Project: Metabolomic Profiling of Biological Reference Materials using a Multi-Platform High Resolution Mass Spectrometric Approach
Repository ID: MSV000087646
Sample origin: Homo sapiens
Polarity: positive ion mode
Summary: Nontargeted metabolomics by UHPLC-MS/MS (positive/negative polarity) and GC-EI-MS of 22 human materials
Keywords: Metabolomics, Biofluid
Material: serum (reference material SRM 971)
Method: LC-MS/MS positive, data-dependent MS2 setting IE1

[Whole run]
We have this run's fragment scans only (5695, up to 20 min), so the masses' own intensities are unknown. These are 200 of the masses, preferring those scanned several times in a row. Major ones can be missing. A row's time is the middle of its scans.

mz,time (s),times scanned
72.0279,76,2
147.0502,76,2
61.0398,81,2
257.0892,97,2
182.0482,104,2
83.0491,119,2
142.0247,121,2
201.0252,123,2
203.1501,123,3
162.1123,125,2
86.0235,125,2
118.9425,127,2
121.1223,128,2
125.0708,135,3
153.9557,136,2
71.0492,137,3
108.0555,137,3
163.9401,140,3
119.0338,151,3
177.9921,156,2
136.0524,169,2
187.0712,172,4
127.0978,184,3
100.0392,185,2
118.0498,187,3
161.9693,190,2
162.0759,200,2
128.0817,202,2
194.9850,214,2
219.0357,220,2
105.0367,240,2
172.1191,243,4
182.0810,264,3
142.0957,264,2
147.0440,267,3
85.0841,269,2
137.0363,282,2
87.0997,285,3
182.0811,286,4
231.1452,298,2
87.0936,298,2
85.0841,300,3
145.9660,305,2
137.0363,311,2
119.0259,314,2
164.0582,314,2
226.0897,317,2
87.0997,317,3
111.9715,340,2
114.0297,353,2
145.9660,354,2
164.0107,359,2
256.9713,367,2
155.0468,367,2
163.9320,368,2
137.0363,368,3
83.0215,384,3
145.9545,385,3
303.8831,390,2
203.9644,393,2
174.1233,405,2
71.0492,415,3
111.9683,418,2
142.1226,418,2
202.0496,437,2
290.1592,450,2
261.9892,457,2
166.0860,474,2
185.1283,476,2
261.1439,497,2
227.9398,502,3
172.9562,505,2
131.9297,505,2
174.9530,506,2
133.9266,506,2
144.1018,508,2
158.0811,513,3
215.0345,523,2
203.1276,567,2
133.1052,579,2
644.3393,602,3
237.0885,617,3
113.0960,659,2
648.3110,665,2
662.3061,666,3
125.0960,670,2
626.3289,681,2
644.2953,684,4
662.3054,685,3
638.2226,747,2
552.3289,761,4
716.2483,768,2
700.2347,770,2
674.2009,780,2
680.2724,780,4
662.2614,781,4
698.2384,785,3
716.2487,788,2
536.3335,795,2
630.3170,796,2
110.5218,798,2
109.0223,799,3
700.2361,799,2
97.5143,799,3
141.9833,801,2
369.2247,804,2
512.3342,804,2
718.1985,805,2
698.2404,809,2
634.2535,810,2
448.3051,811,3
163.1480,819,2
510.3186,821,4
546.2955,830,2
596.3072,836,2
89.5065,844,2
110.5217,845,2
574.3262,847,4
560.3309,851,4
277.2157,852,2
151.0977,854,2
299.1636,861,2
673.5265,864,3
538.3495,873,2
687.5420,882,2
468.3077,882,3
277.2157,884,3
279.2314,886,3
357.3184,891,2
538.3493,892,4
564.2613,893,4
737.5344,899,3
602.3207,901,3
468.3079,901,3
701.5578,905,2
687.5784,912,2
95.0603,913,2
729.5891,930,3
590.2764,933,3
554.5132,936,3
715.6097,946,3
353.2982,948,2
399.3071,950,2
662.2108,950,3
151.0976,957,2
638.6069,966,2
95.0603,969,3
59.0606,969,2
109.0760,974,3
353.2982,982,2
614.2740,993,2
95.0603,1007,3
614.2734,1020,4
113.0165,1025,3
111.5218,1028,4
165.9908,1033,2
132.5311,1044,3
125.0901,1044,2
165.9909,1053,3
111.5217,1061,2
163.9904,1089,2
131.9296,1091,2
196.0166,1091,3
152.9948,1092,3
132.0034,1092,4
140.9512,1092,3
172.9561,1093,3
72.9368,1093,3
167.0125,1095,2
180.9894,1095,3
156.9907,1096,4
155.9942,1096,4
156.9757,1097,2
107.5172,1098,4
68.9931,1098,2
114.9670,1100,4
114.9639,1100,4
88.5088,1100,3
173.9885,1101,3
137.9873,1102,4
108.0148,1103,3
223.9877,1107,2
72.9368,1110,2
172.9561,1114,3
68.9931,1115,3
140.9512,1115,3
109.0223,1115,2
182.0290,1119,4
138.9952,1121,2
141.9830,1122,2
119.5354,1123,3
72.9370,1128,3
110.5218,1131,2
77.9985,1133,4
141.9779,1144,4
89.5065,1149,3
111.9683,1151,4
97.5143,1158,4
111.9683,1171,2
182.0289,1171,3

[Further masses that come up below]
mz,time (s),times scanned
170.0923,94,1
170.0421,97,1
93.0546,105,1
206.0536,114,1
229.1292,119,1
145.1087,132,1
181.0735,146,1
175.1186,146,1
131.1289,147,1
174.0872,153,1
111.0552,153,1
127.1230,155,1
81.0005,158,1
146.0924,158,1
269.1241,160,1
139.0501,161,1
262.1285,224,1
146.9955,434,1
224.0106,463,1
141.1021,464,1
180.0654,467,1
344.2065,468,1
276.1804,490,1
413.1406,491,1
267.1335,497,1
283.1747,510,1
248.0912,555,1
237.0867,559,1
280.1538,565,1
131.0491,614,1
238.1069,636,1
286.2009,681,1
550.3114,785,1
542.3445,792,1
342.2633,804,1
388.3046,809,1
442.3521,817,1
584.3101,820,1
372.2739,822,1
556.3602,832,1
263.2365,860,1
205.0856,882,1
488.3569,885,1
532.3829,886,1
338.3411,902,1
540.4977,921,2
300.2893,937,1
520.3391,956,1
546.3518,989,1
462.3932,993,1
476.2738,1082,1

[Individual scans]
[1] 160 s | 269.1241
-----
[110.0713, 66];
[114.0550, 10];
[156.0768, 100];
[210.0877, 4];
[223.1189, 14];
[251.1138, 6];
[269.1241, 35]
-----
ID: Neutral formula C11H16N4O4 ([M+H]+); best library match N-Acetyl-L-carnosine, SMILES O=C(C)NCCC(=O)NC(Cc1cnc[nH]1)C(=O)O. A positional isomer or stereoisomer could give the same spectrum. Class: Organic acids and derivatives > Peptidomimetics.
Peak assignments:
269.1241: precursor
251.1138: C11H15N4O3+ (H2O lost)
223.1189: C10H15N4O2+ (CH2O2 lost)
210.0877: C9H12N3O3+ (C2H5NO lost)
156.0768: C6H10N3O2+ (C5H7NO2 lost)
114.0550: C5H8NO2+ (C6H9N3O2 lost)
110.0713: C5H8N3+ histidine immonium

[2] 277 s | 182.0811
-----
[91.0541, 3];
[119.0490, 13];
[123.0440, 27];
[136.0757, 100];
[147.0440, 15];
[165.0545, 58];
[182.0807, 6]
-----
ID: C9H11NO3, seen as [M+H]+. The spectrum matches Tyrosine, NC(Cc1ccc(O)cc1)C(=O)O (MSI level 2). (Carboxylic acids and derivatives).
Peak assignments:
182.0807: precursor
165.0545: C9H9O3+ (NH3 lost)
147.0440: C9H7O2+ (H2O + NH3 lost)
136.0757: C8H10NO+ (CH2O2 lost)
123.0440: C7H7O2+ (C2H5NO lost)
119.0490: C8H7O+ (CH5NO2 lost)
91.0541: C7H7+ (C2H5NO3 lost)

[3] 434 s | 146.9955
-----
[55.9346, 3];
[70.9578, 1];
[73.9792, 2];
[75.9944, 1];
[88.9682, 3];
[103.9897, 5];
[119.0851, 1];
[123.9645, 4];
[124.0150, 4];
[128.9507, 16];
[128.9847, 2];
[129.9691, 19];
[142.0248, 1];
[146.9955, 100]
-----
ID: [M+H]+ of C4H3ClN2O2; probably 5-Chloro-uracil, O=c1[nH]cc(Cl)c(=O)[nH]1 or a near isomer.

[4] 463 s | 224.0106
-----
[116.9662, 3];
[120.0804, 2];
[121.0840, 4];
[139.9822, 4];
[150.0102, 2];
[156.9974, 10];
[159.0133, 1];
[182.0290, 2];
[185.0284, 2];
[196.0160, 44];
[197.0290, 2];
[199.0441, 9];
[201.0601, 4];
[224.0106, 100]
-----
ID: [M+H]+ of C10H6ClNO3; best candidate, uncertain: 7-Chlorokynurenic acid, O=C(O)c1cc(=O)c2ccc(Cl)cc2[nH]1. (p = 0.51).
Chance of each structure for C10H6ClNO3 [M+H]+:
7-Chlorokynurenic acid, O=C(O)c1cc(=O)c2ccc(Cl)cc2[nH]1, p=51%
8-chloro-4-oxo-1H-quinoline-2-carboxylic acid, O=C(O)c1cc(=O)c2cccc(Cl)c2[nH]1, p=5%
something else, p=44%
Peak assignments:
224.0106: precursor
196.0160: C9H7ClNO2+ (CO lost)

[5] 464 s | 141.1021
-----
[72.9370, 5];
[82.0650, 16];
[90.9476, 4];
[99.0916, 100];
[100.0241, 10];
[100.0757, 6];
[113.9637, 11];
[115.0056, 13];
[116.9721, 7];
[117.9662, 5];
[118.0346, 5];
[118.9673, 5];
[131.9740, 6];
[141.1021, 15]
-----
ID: [M+H]+ of C7H12N2O; best candidate, uncertain: N-(4-cyanobutyl)acetamide, CC(=O)NCCCCC#N. (p = 0.67).
Chance of each structure for C7H12N2O [M+H]+:
N-(4-cyanobutyl)acetamide, CC(=O)NCCCCC#N, p=67%
something else, p=33%
Peak assignments:
141.1021: precursor
100.0757: C5H10NO+ (C2H3N lost)
99.0916: C5H11N2+ (C2H2O lost)
82.0650: C5H8N+ (C2H5NO lost)

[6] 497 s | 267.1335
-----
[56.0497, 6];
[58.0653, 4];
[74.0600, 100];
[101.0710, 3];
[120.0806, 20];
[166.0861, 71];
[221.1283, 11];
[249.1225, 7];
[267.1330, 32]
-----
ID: [M+H]+ of H-Thr-Phe-OH (C13H18N2O4); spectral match. CC(O)C(N)C(=O)NC(Cc1ccccc1)C(=O)O. (Carboxylic acids and derivatives).
Peak assignments:
267.1330: precursor
249.1225: C13H17N2O3+ (H2O lost)
221.1283: C12H17N2O2+ (CH2O2 lost)
166.0861: C9H12NO2+ (C4H7NO2 lost)
120.0806: C8H10N+ phenylalanine immonium
101.0710: C4H9N2O+ (C9H10O3 lost)
74.0600: C3H8NO+ (C10H11NO3 lost)
58.0653: C3H8N+
56.0497: C3H6N+

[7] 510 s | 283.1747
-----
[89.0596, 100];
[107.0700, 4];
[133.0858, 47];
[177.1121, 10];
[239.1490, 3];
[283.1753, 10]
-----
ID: C12H26O7, seen as [M+H]+. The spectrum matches Hexaethylene glycol, OCCOCCOCCOCCOCCOCCO (MSI level 2). (Organic oxygen compounds / Organooxygen compounds).
Peak assignments:
283.1753: precursor
239.1490: C10H23O6+ (C2H4O lost)
177.1121: C8H17O4+ (C4H10O3 lost)
133.0858: C6H13O3+ (C6H14O4 lost)
89.0596: C4H9O2+ (C8H18O5 lost)

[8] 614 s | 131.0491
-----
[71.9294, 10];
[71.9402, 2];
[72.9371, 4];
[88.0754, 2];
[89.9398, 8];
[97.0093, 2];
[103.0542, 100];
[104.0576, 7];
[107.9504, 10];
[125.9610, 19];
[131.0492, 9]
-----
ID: Neutral formula C9H8O2 ([M+H-H2O]+); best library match Cinnamic acid, SMILES O=C(O)C=Cc1ccccc1. Isomers are not excluded. (Phenylpropanoids and polyketides > Cinnamic acids and derivatives).
Peak assignments:
131.0492: precursor
103.0542: C8H7+ (CO lost)

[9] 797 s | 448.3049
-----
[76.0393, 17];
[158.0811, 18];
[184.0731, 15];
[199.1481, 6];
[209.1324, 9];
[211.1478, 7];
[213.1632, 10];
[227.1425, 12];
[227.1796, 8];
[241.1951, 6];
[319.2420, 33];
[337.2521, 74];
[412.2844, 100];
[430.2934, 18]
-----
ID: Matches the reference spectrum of glycocholic acid. Formula C26H43NO6, ion [M+H-H2O]+, structure CC(CCC(=O)NCC(=O)O)C1CCC2C3C(O)CC4CC(O)CCC4(C)C3CC(O)C12C. Stereochemistry is not determined. Belongs to Lipids and lipid-like molecules / Steroids and steroid derivatives.
Peak assignments:
412.2844: C26H38NO3+ (2 H2O lost)
337.2521: C24H33O+
319.2420: C24H31+
241.1951: C18H25+
227.1796: C17H23+
227.1425: C16H19O+
213.1632: C16H21+
211.1478: C16H19+
209.1324: C16H17+
199.1481: C15H19+
158.0811: C7H12NO3+
76.0393: C2H6NO2+

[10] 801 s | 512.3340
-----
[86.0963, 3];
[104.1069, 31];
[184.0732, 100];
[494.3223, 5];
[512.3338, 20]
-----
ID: Tentatively the lipid LPC 16:0;O (C24H50NO8P, [M+H]+). (p = 0.99).
Peak assignments:
512.3338: precursor
494.3223: C24H49NO7P+ (H2O lost)
184.0732: C5H15NO4P+
104.1069: C5H14NO+

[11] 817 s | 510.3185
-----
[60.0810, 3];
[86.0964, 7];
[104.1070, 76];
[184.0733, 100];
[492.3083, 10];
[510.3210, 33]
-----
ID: Tentatively the lipid LPC 16:1;O (C24H48NO8P, [M+H]+). (p = 0.95).
Peak assignments:
510.3210: precursor
492.3083: C24H47NO7P+ (H2O lost)
184.0733: C5H15NO4P+
104.1070: C5H14NO+
86.0964: C5H12N+

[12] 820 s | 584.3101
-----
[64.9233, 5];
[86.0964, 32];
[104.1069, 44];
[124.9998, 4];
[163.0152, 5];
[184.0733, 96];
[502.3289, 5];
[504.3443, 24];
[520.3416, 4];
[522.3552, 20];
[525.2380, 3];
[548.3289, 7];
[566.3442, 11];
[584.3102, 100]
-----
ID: Tentatively the lipid LPC 20:3 (C28H52NO7P, [M+K]+). (p = 0.51).
Peak assignments:
584.3102: precursor
104.1069: C5H14NO+
86.0964: C5H12N+

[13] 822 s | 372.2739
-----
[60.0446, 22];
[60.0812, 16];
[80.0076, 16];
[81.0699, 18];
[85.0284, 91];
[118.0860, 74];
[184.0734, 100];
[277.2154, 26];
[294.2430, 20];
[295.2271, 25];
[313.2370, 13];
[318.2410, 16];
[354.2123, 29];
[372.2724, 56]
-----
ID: Level 3: CAR 13:1;O | C20H37NO5 | [M+H]+.
Peak assignments:
372.2724: precursor
313.2370: C18H33O4+ (C2H5NO lost)
295.2271: C18H31O3+ (C2H7NO2 lost)
294.2430: C18H32NO2+ (C2H6O3 lost)
277.2154: C18H29O2+
118.0860: C5H12NO2+
85.0284: C4H5O2+
81.0699: C6H9+
60.0812: C3H10N+
60.0446: C2H6NO+

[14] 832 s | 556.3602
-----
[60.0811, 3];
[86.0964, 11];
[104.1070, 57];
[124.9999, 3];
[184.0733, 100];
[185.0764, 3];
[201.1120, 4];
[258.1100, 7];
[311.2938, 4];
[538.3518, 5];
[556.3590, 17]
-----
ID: Tentatively the lipid LPC 18:0;O2 (C26H54NO9P, [M+H]+). (p = 0.79).
Peak assignments:
556.3590: precursor
538.3518: C26H53NO8P+ (H2O lost)
311.2938: C20H39O2+
258.1100: C8H21NO6P+
201.1120: C10H17O4+
184.0733: C5H15NO4P+
104.1070: C5H14NO+
86.0964: C5H12N+

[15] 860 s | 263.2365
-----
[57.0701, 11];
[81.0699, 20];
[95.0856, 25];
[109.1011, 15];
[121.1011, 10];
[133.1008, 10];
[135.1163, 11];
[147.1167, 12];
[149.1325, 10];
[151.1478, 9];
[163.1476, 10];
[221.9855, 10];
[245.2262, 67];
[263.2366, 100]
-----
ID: Tentatively the lipid FA 18:2 (C18H32O2, [M+H-H2O]+). (p = 0.67).
Peak assignments:
263.2366: precursor
245.2262: C18H29+ (H2O lost)
163.1476: C12H19+ (C6H12O lost)
151.1478: C11H19+ (C7H12O lost)
149.1325: C11H17+ (C7H14O lost)
147.1167: C11H15+ (C7H16O lost)
135.1163: C10H15+ (C8H16O lost)
133.1008: C10H13+ (C8H18O lost)
121.1011: C9H13+ (C9H18O lost)
109.1011: C8H13+ (C10H18O lost)
95.0856: C7H11+ (C11H20O lost)
81.0699: C6H9+ (C12H22O lost)
57.0701: C4H9+

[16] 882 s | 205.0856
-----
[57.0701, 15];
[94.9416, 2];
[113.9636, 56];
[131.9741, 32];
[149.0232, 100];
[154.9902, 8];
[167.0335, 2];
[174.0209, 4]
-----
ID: Likely Monobutyl phthalate, CCCCOC(=O)c1ccccc1C(=O)O (C12H14O4, [M+H-H2O]+). (p = 0.74). Likely class: Benzene and substituted derivatives.
Chance of each structure for C12H14O4 [M+H-H2O]+:
Monobutyl phthalate, CCCCOC(=O)c1ccccc1C(=O)O, p=74%
something else, p=26%
Peak assignments:
149.0232: C8H5O3+ (C4H8 lost)
57.0701: C4H9+ (C8H4O3 lost)

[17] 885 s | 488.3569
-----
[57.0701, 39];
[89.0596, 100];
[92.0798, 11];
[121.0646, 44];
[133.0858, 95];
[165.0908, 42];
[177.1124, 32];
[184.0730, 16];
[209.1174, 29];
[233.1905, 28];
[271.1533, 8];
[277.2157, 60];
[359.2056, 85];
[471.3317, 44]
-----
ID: Likely CC(C)(C)CC(C)(C)c1ccc(OCCOCCOCCOCCOCCOCCO)cc1 (C26H46O7, [M+NH4]+). (p = 0.77). Likely class: Benzene and substituted derivatives.
Chance of each structure for C26H46O7 [M+NH4]+:
CC(C)(C)CC(C)(C)c1ccc(OCCOCCOCCOCCOCCOCCO)cc1, p=77%
something else, p=23%
Peak assignments:
471.3317: C26H47O7+ (NH3 lost)
359.2056: C18H31O7+ (C8H19N lost)
271.1533: C14H23O5+
233.1905: C16H25O+
209.1174: C12H17O3+
165.0908: C10H13O2+
121.0646: C8H9O+
57.0701: C4H9+

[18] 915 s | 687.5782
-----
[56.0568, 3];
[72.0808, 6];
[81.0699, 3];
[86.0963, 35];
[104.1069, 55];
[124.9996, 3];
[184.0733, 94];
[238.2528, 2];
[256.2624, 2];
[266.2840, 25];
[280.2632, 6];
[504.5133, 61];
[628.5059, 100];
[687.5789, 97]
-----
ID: Likely the lipid SM 34:0;O2 (C39H81N2O6P, [M+H-H2O]+). (p = 0.83).
Peak assignments:
687.5789: precursor
628.5059: C36H71NO5P+ (C3H9N lost)
504.5133: C34H66NO+ (C5H14NO4P lost)
280.2632: C18H34NO+
266.2840: C18H36N+
184.0733: C5H15NO4P+
104.1069: C5H14NO+
86.0963: C5H12N+
72.0808: C4H10N+

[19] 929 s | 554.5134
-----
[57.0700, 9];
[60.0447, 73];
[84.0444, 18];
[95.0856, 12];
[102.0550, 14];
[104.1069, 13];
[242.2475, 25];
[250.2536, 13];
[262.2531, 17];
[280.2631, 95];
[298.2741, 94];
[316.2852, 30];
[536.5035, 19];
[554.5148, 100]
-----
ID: Likely the lipid Cer 34:1;O3 (C34H67NO4, [M+H]+). (p = 0.74).
Peak assignments:
554.5148: precursor
536.5035: C34H66NO3+ (H2O lost)
316.2852: C18H38NO3+
298.2741: C18H36NO2+
280.2631: C18H34NO+
262.2531: C18H32N+
250.2536: C17H32N+
242.2475: C15H32NO+
104.1069: C5H14NO+
102.0550: C4H8NO2+
95.0856: C7H11+
84.0444: C4H6NO+
60.0447: C2H6NO+
57.0700: C4H9+

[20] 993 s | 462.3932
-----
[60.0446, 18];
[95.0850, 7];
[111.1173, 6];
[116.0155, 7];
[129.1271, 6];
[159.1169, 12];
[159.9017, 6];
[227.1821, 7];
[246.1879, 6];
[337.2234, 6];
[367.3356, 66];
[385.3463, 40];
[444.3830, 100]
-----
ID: [M+H]+ of C29H51NO3; a weak lead is CC(=O)NC1CC2C3CCC(C(C)CCCC(C)C)C3(C)CCC2C2(C)CCC(O)CC12O or something close to it. (p = 0.52). Likely class: Steroids and steroid derivatives.
Chance of each structure for C29H51NO3 [M+H]+:
CC(=O)NC1CC2C3CCC(C(C)CCCC(C)C)C3(C)CCC2C2(C)CCC(O)CC12O, p=30%
CC(=O)OC1CCC2(C)C3CCC4(C)C(C(C)CCCC(C)C)CCC4C3CC(O)C2(N)C1, p=5%
CC(=O)OC1CCC2(C)C(C1)C(O)C(N)C1C3CCC(C(C)CCCC(C)C)C3(C)CCC12, p=3%
something else, p=62%
Peak assignments:
444.3830: C29H50NO2+ (H2O lost)
385.3463: C27H45O+ (C2H7NO2 lost)
367.3356: C27H43+
159.1169: C12H15+
129.1271: C8H17O+
111.1173: C8H15+
95.0850: C7H11+
60.0446: C2H6NO+

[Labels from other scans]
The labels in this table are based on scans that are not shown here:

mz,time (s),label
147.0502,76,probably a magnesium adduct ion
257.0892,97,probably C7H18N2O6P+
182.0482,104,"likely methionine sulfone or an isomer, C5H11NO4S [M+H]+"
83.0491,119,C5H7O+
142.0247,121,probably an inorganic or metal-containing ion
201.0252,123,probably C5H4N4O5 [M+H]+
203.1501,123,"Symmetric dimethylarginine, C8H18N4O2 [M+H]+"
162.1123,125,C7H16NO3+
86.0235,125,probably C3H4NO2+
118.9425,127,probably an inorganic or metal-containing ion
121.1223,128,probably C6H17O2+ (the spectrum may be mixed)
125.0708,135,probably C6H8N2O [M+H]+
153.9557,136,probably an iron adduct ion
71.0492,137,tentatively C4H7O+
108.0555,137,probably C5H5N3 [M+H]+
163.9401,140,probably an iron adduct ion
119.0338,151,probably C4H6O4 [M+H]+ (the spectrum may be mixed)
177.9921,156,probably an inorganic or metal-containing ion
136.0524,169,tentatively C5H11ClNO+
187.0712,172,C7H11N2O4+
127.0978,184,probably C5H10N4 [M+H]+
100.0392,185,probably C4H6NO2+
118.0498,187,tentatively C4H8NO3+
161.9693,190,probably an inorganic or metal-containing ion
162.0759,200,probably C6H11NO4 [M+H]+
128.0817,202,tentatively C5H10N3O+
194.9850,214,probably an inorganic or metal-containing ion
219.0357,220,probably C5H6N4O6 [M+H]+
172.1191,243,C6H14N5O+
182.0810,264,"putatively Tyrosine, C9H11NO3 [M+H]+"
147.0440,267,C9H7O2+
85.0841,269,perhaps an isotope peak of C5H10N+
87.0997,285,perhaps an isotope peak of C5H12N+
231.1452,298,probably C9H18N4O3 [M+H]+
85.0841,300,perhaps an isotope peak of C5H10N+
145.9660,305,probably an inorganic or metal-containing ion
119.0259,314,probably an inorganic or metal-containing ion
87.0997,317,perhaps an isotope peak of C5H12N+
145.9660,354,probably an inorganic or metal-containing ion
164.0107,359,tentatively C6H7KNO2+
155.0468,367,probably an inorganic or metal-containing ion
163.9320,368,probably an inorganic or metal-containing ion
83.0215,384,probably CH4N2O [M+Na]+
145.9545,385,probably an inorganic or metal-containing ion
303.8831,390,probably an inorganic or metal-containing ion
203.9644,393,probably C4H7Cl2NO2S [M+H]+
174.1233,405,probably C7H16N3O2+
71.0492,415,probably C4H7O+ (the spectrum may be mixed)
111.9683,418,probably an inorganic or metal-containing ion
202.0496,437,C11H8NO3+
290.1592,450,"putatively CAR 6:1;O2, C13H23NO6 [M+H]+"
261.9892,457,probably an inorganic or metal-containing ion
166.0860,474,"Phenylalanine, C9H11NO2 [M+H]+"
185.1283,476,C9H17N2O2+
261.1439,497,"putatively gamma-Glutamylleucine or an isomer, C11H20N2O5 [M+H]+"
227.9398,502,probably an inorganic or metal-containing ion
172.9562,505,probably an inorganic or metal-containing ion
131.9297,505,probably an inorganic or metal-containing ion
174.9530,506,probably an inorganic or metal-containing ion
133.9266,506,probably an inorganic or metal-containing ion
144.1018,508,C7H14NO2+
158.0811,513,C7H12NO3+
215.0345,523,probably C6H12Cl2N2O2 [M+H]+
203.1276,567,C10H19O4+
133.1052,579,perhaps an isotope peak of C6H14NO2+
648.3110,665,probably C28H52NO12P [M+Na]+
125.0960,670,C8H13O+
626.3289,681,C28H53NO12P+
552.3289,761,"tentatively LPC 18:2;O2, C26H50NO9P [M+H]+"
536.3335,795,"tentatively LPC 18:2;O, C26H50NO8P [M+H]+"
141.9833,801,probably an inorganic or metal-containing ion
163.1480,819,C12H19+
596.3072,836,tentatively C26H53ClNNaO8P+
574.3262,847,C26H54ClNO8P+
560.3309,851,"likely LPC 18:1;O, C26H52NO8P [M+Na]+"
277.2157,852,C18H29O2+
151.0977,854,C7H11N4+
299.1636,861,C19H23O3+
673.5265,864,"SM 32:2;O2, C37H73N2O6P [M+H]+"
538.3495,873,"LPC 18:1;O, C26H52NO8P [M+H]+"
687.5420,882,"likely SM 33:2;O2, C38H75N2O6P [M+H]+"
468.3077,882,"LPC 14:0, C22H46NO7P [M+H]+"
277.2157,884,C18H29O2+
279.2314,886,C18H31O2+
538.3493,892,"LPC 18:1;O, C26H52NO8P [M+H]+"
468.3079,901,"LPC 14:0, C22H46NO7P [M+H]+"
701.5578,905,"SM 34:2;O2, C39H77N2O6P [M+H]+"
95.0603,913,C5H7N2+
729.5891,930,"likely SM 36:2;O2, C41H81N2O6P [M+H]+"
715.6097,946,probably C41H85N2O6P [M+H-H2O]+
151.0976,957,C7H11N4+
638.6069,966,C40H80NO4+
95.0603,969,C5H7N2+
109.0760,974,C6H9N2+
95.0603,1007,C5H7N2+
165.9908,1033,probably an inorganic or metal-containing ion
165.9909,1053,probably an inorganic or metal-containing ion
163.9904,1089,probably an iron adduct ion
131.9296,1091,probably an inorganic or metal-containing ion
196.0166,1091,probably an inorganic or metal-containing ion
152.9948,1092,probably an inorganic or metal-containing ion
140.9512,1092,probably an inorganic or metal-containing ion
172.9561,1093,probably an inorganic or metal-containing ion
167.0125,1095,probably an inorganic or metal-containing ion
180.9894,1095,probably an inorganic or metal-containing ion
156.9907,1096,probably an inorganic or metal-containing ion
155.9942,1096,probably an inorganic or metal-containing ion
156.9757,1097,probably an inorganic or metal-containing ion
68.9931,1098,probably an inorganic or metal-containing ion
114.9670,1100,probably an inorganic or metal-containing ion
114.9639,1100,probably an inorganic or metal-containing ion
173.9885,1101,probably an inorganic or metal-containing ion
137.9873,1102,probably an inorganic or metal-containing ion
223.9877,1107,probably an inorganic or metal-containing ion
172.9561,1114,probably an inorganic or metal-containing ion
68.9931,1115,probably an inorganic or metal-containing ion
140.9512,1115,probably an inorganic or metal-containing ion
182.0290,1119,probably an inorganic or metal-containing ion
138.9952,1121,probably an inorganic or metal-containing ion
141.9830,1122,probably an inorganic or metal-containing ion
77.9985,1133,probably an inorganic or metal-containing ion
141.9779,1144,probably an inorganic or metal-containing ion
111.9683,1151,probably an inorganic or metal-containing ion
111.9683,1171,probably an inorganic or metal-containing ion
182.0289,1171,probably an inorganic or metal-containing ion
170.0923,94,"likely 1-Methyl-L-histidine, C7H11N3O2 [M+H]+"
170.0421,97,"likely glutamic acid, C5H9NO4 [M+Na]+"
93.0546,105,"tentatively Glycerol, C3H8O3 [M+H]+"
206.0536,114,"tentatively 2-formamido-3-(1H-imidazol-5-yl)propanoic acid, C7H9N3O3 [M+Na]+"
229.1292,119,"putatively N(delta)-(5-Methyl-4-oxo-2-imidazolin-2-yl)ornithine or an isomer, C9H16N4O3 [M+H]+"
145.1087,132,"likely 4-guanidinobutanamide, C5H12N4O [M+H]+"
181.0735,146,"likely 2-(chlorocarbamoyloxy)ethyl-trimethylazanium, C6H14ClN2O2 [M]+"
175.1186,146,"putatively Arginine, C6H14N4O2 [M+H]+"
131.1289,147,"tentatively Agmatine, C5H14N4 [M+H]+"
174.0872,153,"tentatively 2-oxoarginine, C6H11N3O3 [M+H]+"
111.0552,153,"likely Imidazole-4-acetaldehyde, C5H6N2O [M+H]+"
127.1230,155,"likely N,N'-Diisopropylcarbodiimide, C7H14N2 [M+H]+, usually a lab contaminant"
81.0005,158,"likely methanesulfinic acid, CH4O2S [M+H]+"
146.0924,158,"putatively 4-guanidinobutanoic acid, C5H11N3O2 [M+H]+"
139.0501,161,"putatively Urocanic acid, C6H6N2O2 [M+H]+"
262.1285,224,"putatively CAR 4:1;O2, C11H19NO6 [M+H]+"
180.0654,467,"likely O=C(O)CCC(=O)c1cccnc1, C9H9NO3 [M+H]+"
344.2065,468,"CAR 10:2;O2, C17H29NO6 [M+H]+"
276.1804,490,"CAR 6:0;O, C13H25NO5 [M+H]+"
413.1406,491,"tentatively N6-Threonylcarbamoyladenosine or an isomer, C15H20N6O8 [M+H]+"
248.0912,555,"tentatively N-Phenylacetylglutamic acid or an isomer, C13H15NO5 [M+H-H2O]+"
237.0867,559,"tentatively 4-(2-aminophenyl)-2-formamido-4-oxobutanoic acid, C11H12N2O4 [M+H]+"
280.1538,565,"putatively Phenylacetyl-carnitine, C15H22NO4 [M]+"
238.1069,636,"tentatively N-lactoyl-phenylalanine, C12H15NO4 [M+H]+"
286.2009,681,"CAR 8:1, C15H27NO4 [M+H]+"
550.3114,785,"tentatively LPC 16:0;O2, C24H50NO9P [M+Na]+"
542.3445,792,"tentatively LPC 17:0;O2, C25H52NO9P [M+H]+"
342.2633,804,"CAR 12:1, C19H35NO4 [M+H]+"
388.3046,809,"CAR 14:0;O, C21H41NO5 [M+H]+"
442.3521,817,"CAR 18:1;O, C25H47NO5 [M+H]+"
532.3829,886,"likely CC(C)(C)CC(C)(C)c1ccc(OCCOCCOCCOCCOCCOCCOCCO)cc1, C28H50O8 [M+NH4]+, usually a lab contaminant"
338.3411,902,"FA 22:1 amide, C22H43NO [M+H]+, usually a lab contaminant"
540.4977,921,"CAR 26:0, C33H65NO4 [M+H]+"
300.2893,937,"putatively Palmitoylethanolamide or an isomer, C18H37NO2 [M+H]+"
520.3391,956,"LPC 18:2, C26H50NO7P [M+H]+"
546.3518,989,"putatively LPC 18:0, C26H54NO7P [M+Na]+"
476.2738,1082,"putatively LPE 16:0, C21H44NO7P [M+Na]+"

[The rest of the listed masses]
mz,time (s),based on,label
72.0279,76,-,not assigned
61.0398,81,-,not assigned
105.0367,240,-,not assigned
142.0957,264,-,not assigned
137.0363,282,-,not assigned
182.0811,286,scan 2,"putatively Tyrosine, C9H11NO3 [M+H]+"
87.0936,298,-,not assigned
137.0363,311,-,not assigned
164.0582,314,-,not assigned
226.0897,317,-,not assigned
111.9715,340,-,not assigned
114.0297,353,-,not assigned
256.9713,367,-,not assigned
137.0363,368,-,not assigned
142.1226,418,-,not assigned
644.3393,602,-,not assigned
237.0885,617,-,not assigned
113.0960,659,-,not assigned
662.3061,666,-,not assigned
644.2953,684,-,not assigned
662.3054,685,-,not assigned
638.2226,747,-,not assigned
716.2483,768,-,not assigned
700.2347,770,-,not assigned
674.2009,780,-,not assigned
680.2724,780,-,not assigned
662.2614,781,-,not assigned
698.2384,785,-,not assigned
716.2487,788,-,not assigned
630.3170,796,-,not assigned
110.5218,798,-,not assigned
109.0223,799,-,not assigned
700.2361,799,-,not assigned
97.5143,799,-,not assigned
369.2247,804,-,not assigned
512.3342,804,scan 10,"tentatively LPC 16:0;O, C24H50NO8P [M+H]+"
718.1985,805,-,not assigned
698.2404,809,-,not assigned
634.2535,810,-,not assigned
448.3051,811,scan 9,"putatively glycocholic acid, C26H43NO6 [M+H-H2O]+"
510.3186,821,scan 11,"tentatively LPC 16:1;O, C24H48NO8P [M+H]+"
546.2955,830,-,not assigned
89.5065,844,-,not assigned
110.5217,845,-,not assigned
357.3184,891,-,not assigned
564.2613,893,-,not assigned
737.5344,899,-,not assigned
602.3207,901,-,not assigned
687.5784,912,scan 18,"likely SM 34:0;O2, C39H81N2O6P [M+H-H2O]+"
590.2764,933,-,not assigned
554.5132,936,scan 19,"likely Cer 34:1;O3, C34H67NO4 [M+H]+"
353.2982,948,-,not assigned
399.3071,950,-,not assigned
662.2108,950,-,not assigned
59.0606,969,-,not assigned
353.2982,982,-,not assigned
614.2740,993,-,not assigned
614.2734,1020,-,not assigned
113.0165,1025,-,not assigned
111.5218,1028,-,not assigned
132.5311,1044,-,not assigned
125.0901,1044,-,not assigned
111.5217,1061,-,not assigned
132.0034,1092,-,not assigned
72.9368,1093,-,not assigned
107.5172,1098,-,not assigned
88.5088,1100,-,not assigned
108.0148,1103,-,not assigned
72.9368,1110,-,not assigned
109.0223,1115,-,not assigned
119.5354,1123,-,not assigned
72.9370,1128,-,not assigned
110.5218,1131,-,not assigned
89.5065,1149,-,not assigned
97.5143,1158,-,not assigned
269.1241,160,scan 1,"putatively N-Acetyl-L-carnosine, C11H16N4O4 [M+H]+"
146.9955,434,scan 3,"likely 5-Chloro-uracil or an isomer, C4H3ClN2O2 [M+H]+, often an added standard"
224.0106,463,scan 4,"tentatively 7-Chlorokynurenic acid, C10H6ClNO3 [M+H]+"
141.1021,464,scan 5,"tentatively N-(4-cyanobutyl)acetamide, C7H12N2O [M+H]+"
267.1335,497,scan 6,"putatively H-Thr-Phe-OH, C13H18N2O4 [M+H]+"
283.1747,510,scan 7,"putatively Hexaethylene glycol, C12H26O7 [M+H]+, usually a lab contaminant"
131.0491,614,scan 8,"putatively Cinnamic acid, C9H8O2 [M+H-H2O]+"
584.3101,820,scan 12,"tentatively LPC 20:3, C28H52NO7P [M+K]+"
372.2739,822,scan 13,"CAR 13:1;O, C20H37NO5 [M+H]+"
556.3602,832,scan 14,"tentatively LPC 18:0;O2, C26H54NO9P [M+H]+"
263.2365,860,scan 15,"tentatively FA 18:2, C18H32O2 [M+H-H2O]+"
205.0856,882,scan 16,"likely Monobutyl phthalate, C12H14O4 [M+H-H2O]+, usually a lab contaminant"
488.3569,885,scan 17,"likely CC(C)(C)CC(C)(C)c1ccc(OCCOCCOCCOCCOCCOCCO)cc1, C26H46O7 [M+NH4]+, usually a lab contaminant"
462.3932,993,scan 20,"tentatively CC(=O)NC1CC2C3CCC(C(C)CCCC(C)C)C3(C)CCC2C2(C)CCC(O)CC12O or an isomer, C29H51NO3 [M+H]+"

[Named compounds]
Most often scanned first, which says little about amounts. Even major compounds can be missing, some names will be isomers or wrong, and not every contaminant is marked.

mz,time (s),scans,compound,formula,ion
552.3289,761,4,tentatively LPC 18:2;O2,C26H50NO9P,[M+H]+
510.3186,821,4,tentatively LPC 16:1;O,C24H48NO8P,[M+H]+
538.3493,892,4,LPC 18:1;O,C26H52NO8P,[M+H]+
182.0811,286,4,putatively Tyrosine,C9H11NO3,[M+H]+
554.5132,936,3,likely Cer 34:1;O3,C34H67NO4,[M+H]+
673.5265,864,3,SM 32:2;O2,C37H73N2O6P,[M+H]+
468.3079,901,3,LPC 14:0,C22H46NO7P,[M+H]+
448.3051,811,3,putatively glycocholic acid,C26H43NO6,[M+H-H2O]+
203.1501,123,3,Symmetric dimethylarginine,C8H18N4O2,[M+H]+
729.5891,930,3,likely SM 36:2;O2,C41H81N2O6P,[M+H]+
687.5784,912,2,likely SM 34:0;O2,C39H81N2O6P,[M+H-H2O]+
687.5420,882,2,likely SM 33:2;O2,C38H75N2O6P,[M+H]+
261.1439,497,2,putatively gamma-Glutamylleucine or an isomer,C11H20N2O5,[M+H]+
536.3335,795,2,tentatively LPC 18:2;O,C26H50NO8P,[M+H]+
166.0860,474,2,Phenylalanine,C9H11NO2,[M+H]+
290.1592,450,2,putatively CAR 6:1;O2,C13H23NO6,[M+H]+
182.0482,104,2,likely methionine sulfone or an isomer,C5H11NO4S,[M+H]+
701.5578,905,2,SM 34:2;O2,C39H77N2O6P,[M+H]+
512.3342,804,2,tentatively LPC 16:0;O,C24H50NO8P,[M+H]+
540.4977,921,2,CAR 26:0,C33H65NO4,[M+H]+
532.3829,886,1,"likely CC(C)(C)CC(C)(C)c1ccc(OCCOCCOCCOCCOCCOCCOCCO)cc1, usually a lab contaminant",C28H50O8,[M+NH4]+
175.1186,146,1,putatively Arginine,C6H14N4O2,[M+H]+
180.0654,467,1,likely O=C(O)CCC(=O)c1cccnc1,C9H9NO3,[M+H]+
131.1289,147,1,tentatively Agmatine,C5H14N4,[M+H]+
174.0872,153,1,tentatively 2-oxoarginine,C6H11N3O3,[M+H]+
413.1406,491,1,tentatively N6-Threonylcarbamoyladenosine or an isomer,C15H20N6O8,[M+H]+
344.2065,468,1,CAR 10:2;O2,C17H29NO6,[M+H]+
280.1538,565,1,putatively Phenylacetyl-carnitine,C15H22NO4,[M]+
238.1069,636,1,tentatively N-lactoyl-phenylalanine,C12H15NO4,[M+H]+
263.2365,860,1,tentatively FA 18:2,C18H32O2,[M+H-H2O]+
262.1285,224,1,putatively CAR 4:1;O2,C11H19NO6,[M+H]+
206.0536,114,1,tentatively 2-formamido-3-(1H-imidazol-5-yl)propanoic acid,C7H9N3O3,[M+Na]+
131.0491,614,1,putatively Cinnamic acid,C9H8O2,[M+H-H2O]+
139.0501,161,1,putatively Urocanic acid,C6H6N2O2,[M+H]+
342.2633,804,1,CAR 12:1,C19H35NO4,[M+H]+
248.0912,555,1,tentatively N-Phenylacetylglutamic acid or an isomer,C13H15NO5,[M+H-H2O]+
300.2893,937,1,putatively Palmitoylethanolamide or an isomer,C18H37NO2,[M+H]+
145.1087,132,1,likely 4-guanidinobutanamide,C5H12N4O,[M+H]+
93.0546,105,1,tentatively Glycerol,C3H8O3,[M+H]+
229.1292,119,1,putatively N(delta)-(5-Methyl-4-oxo-2-imidazolin-2-yl)ornithine or an isomer,C9H16N4O3,[M+H]+
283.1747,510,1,"putatively Hexaethylene glycol, usually a lab contaminant",C12H26O7,[M+H]+
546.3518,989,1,putatively LPC 18:0,C26H54NO7P,[M+Na]+
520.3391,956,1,LPC 18:2,C26H50NO7P,[M+H]+
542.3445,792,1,tentatively LPC 17:0;O2,C25H52NO9P,[M+H]+
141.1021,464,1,tentatively N-(4-cyanobutyl)acetamide,C7H12N2O,[M+H]+
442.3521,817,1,CAR 18:1;O,C25H47NO5,[M+H]+
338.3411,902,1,"FA 22:1 amide, usually a lab contaminant",C22H43NO,[M+H]+
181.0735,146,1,likely 2-(chlorocarbamoyloxy)ethyl-trimethylazanium,C6H14ClN2O2,[M]+
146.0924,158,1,putatively 4-guanidinobutanoic acid,C5H11N3O2,[M+H]+
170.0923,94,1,likely 1-Methyl-L-histidine,C7H11N3O2,[M+H]+
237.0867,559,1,tentatively 4-(2-aminophenyl)-2-formamido-4-oxobutanoic acid,C11H12N2O4,[M+H]+
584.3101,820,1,tentatively LPC 20:3,C28H52NO7P,[M+K]+
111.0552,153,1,likely Imidazole-4-acetaldehyde,C5H6N2O,[M+H]+
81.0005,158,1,likely methanesulfinic acid,CH4O2S,[M+H]+
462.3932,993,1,tentatively CC(=O)NC1CC2C3CCC(C(C)CCCC(C)C)C3(C)CCC2C2(C)CCC(O)CC12O or an isomer,C29H51NO3,[M+H]+
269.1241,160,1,putatively N-Acetyl-L-carnosine,C11H16N4O4,[M+H]+
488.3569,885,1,"likely CC(C)(C)CC(C)(C)c1ccc(OCCOCCOCCOCCOCCOCCO)cc1, usually a lab contaminant",C26H46O7,[M+NH4]+
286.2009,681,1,CAR 8:1,C15H27NO4,[M+H]+
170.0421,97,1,likely glutamic acid,C5H9NO4,[M+Na]+
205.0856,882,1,"likely Monobutyl phthalate, usually a lab contaminant",C12H14O4,[M+H-H2O]+
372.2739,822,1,CAR 13:1;O,C20H37NO5,[M+H]+
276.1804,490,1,CAR 6:0;O,C13H25NO5,[M+H]+
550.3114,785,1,tentatively LPC 16:0;O2,C24H50NO9P,[M+Na]+
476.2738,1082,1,putatively LPE 16:0,C21H44NO7P,[M+Na]+
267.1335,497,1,putatively H-Thr-Phe-OH,C13H18N2O4,[M+H]+
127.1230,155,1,"likely N,N'-Diisopropylcarbodiimide, usually a lab contaminant",C7H14N2,[M+H]+
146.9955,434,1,"likely 5-Chloro-uracil or an isomer, often an added standard",C4H3ClN2O2,[M+H]+
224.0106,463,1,tentatively 7-Chlorokynurenic acid,C10H6ClNO3,[M+H]+
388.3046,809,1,CAR 14:0;O,C21H41NO5,[M+H]+
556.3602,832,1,tentatively LPC 18:0;O2,C26H54NO9P,[M+H]+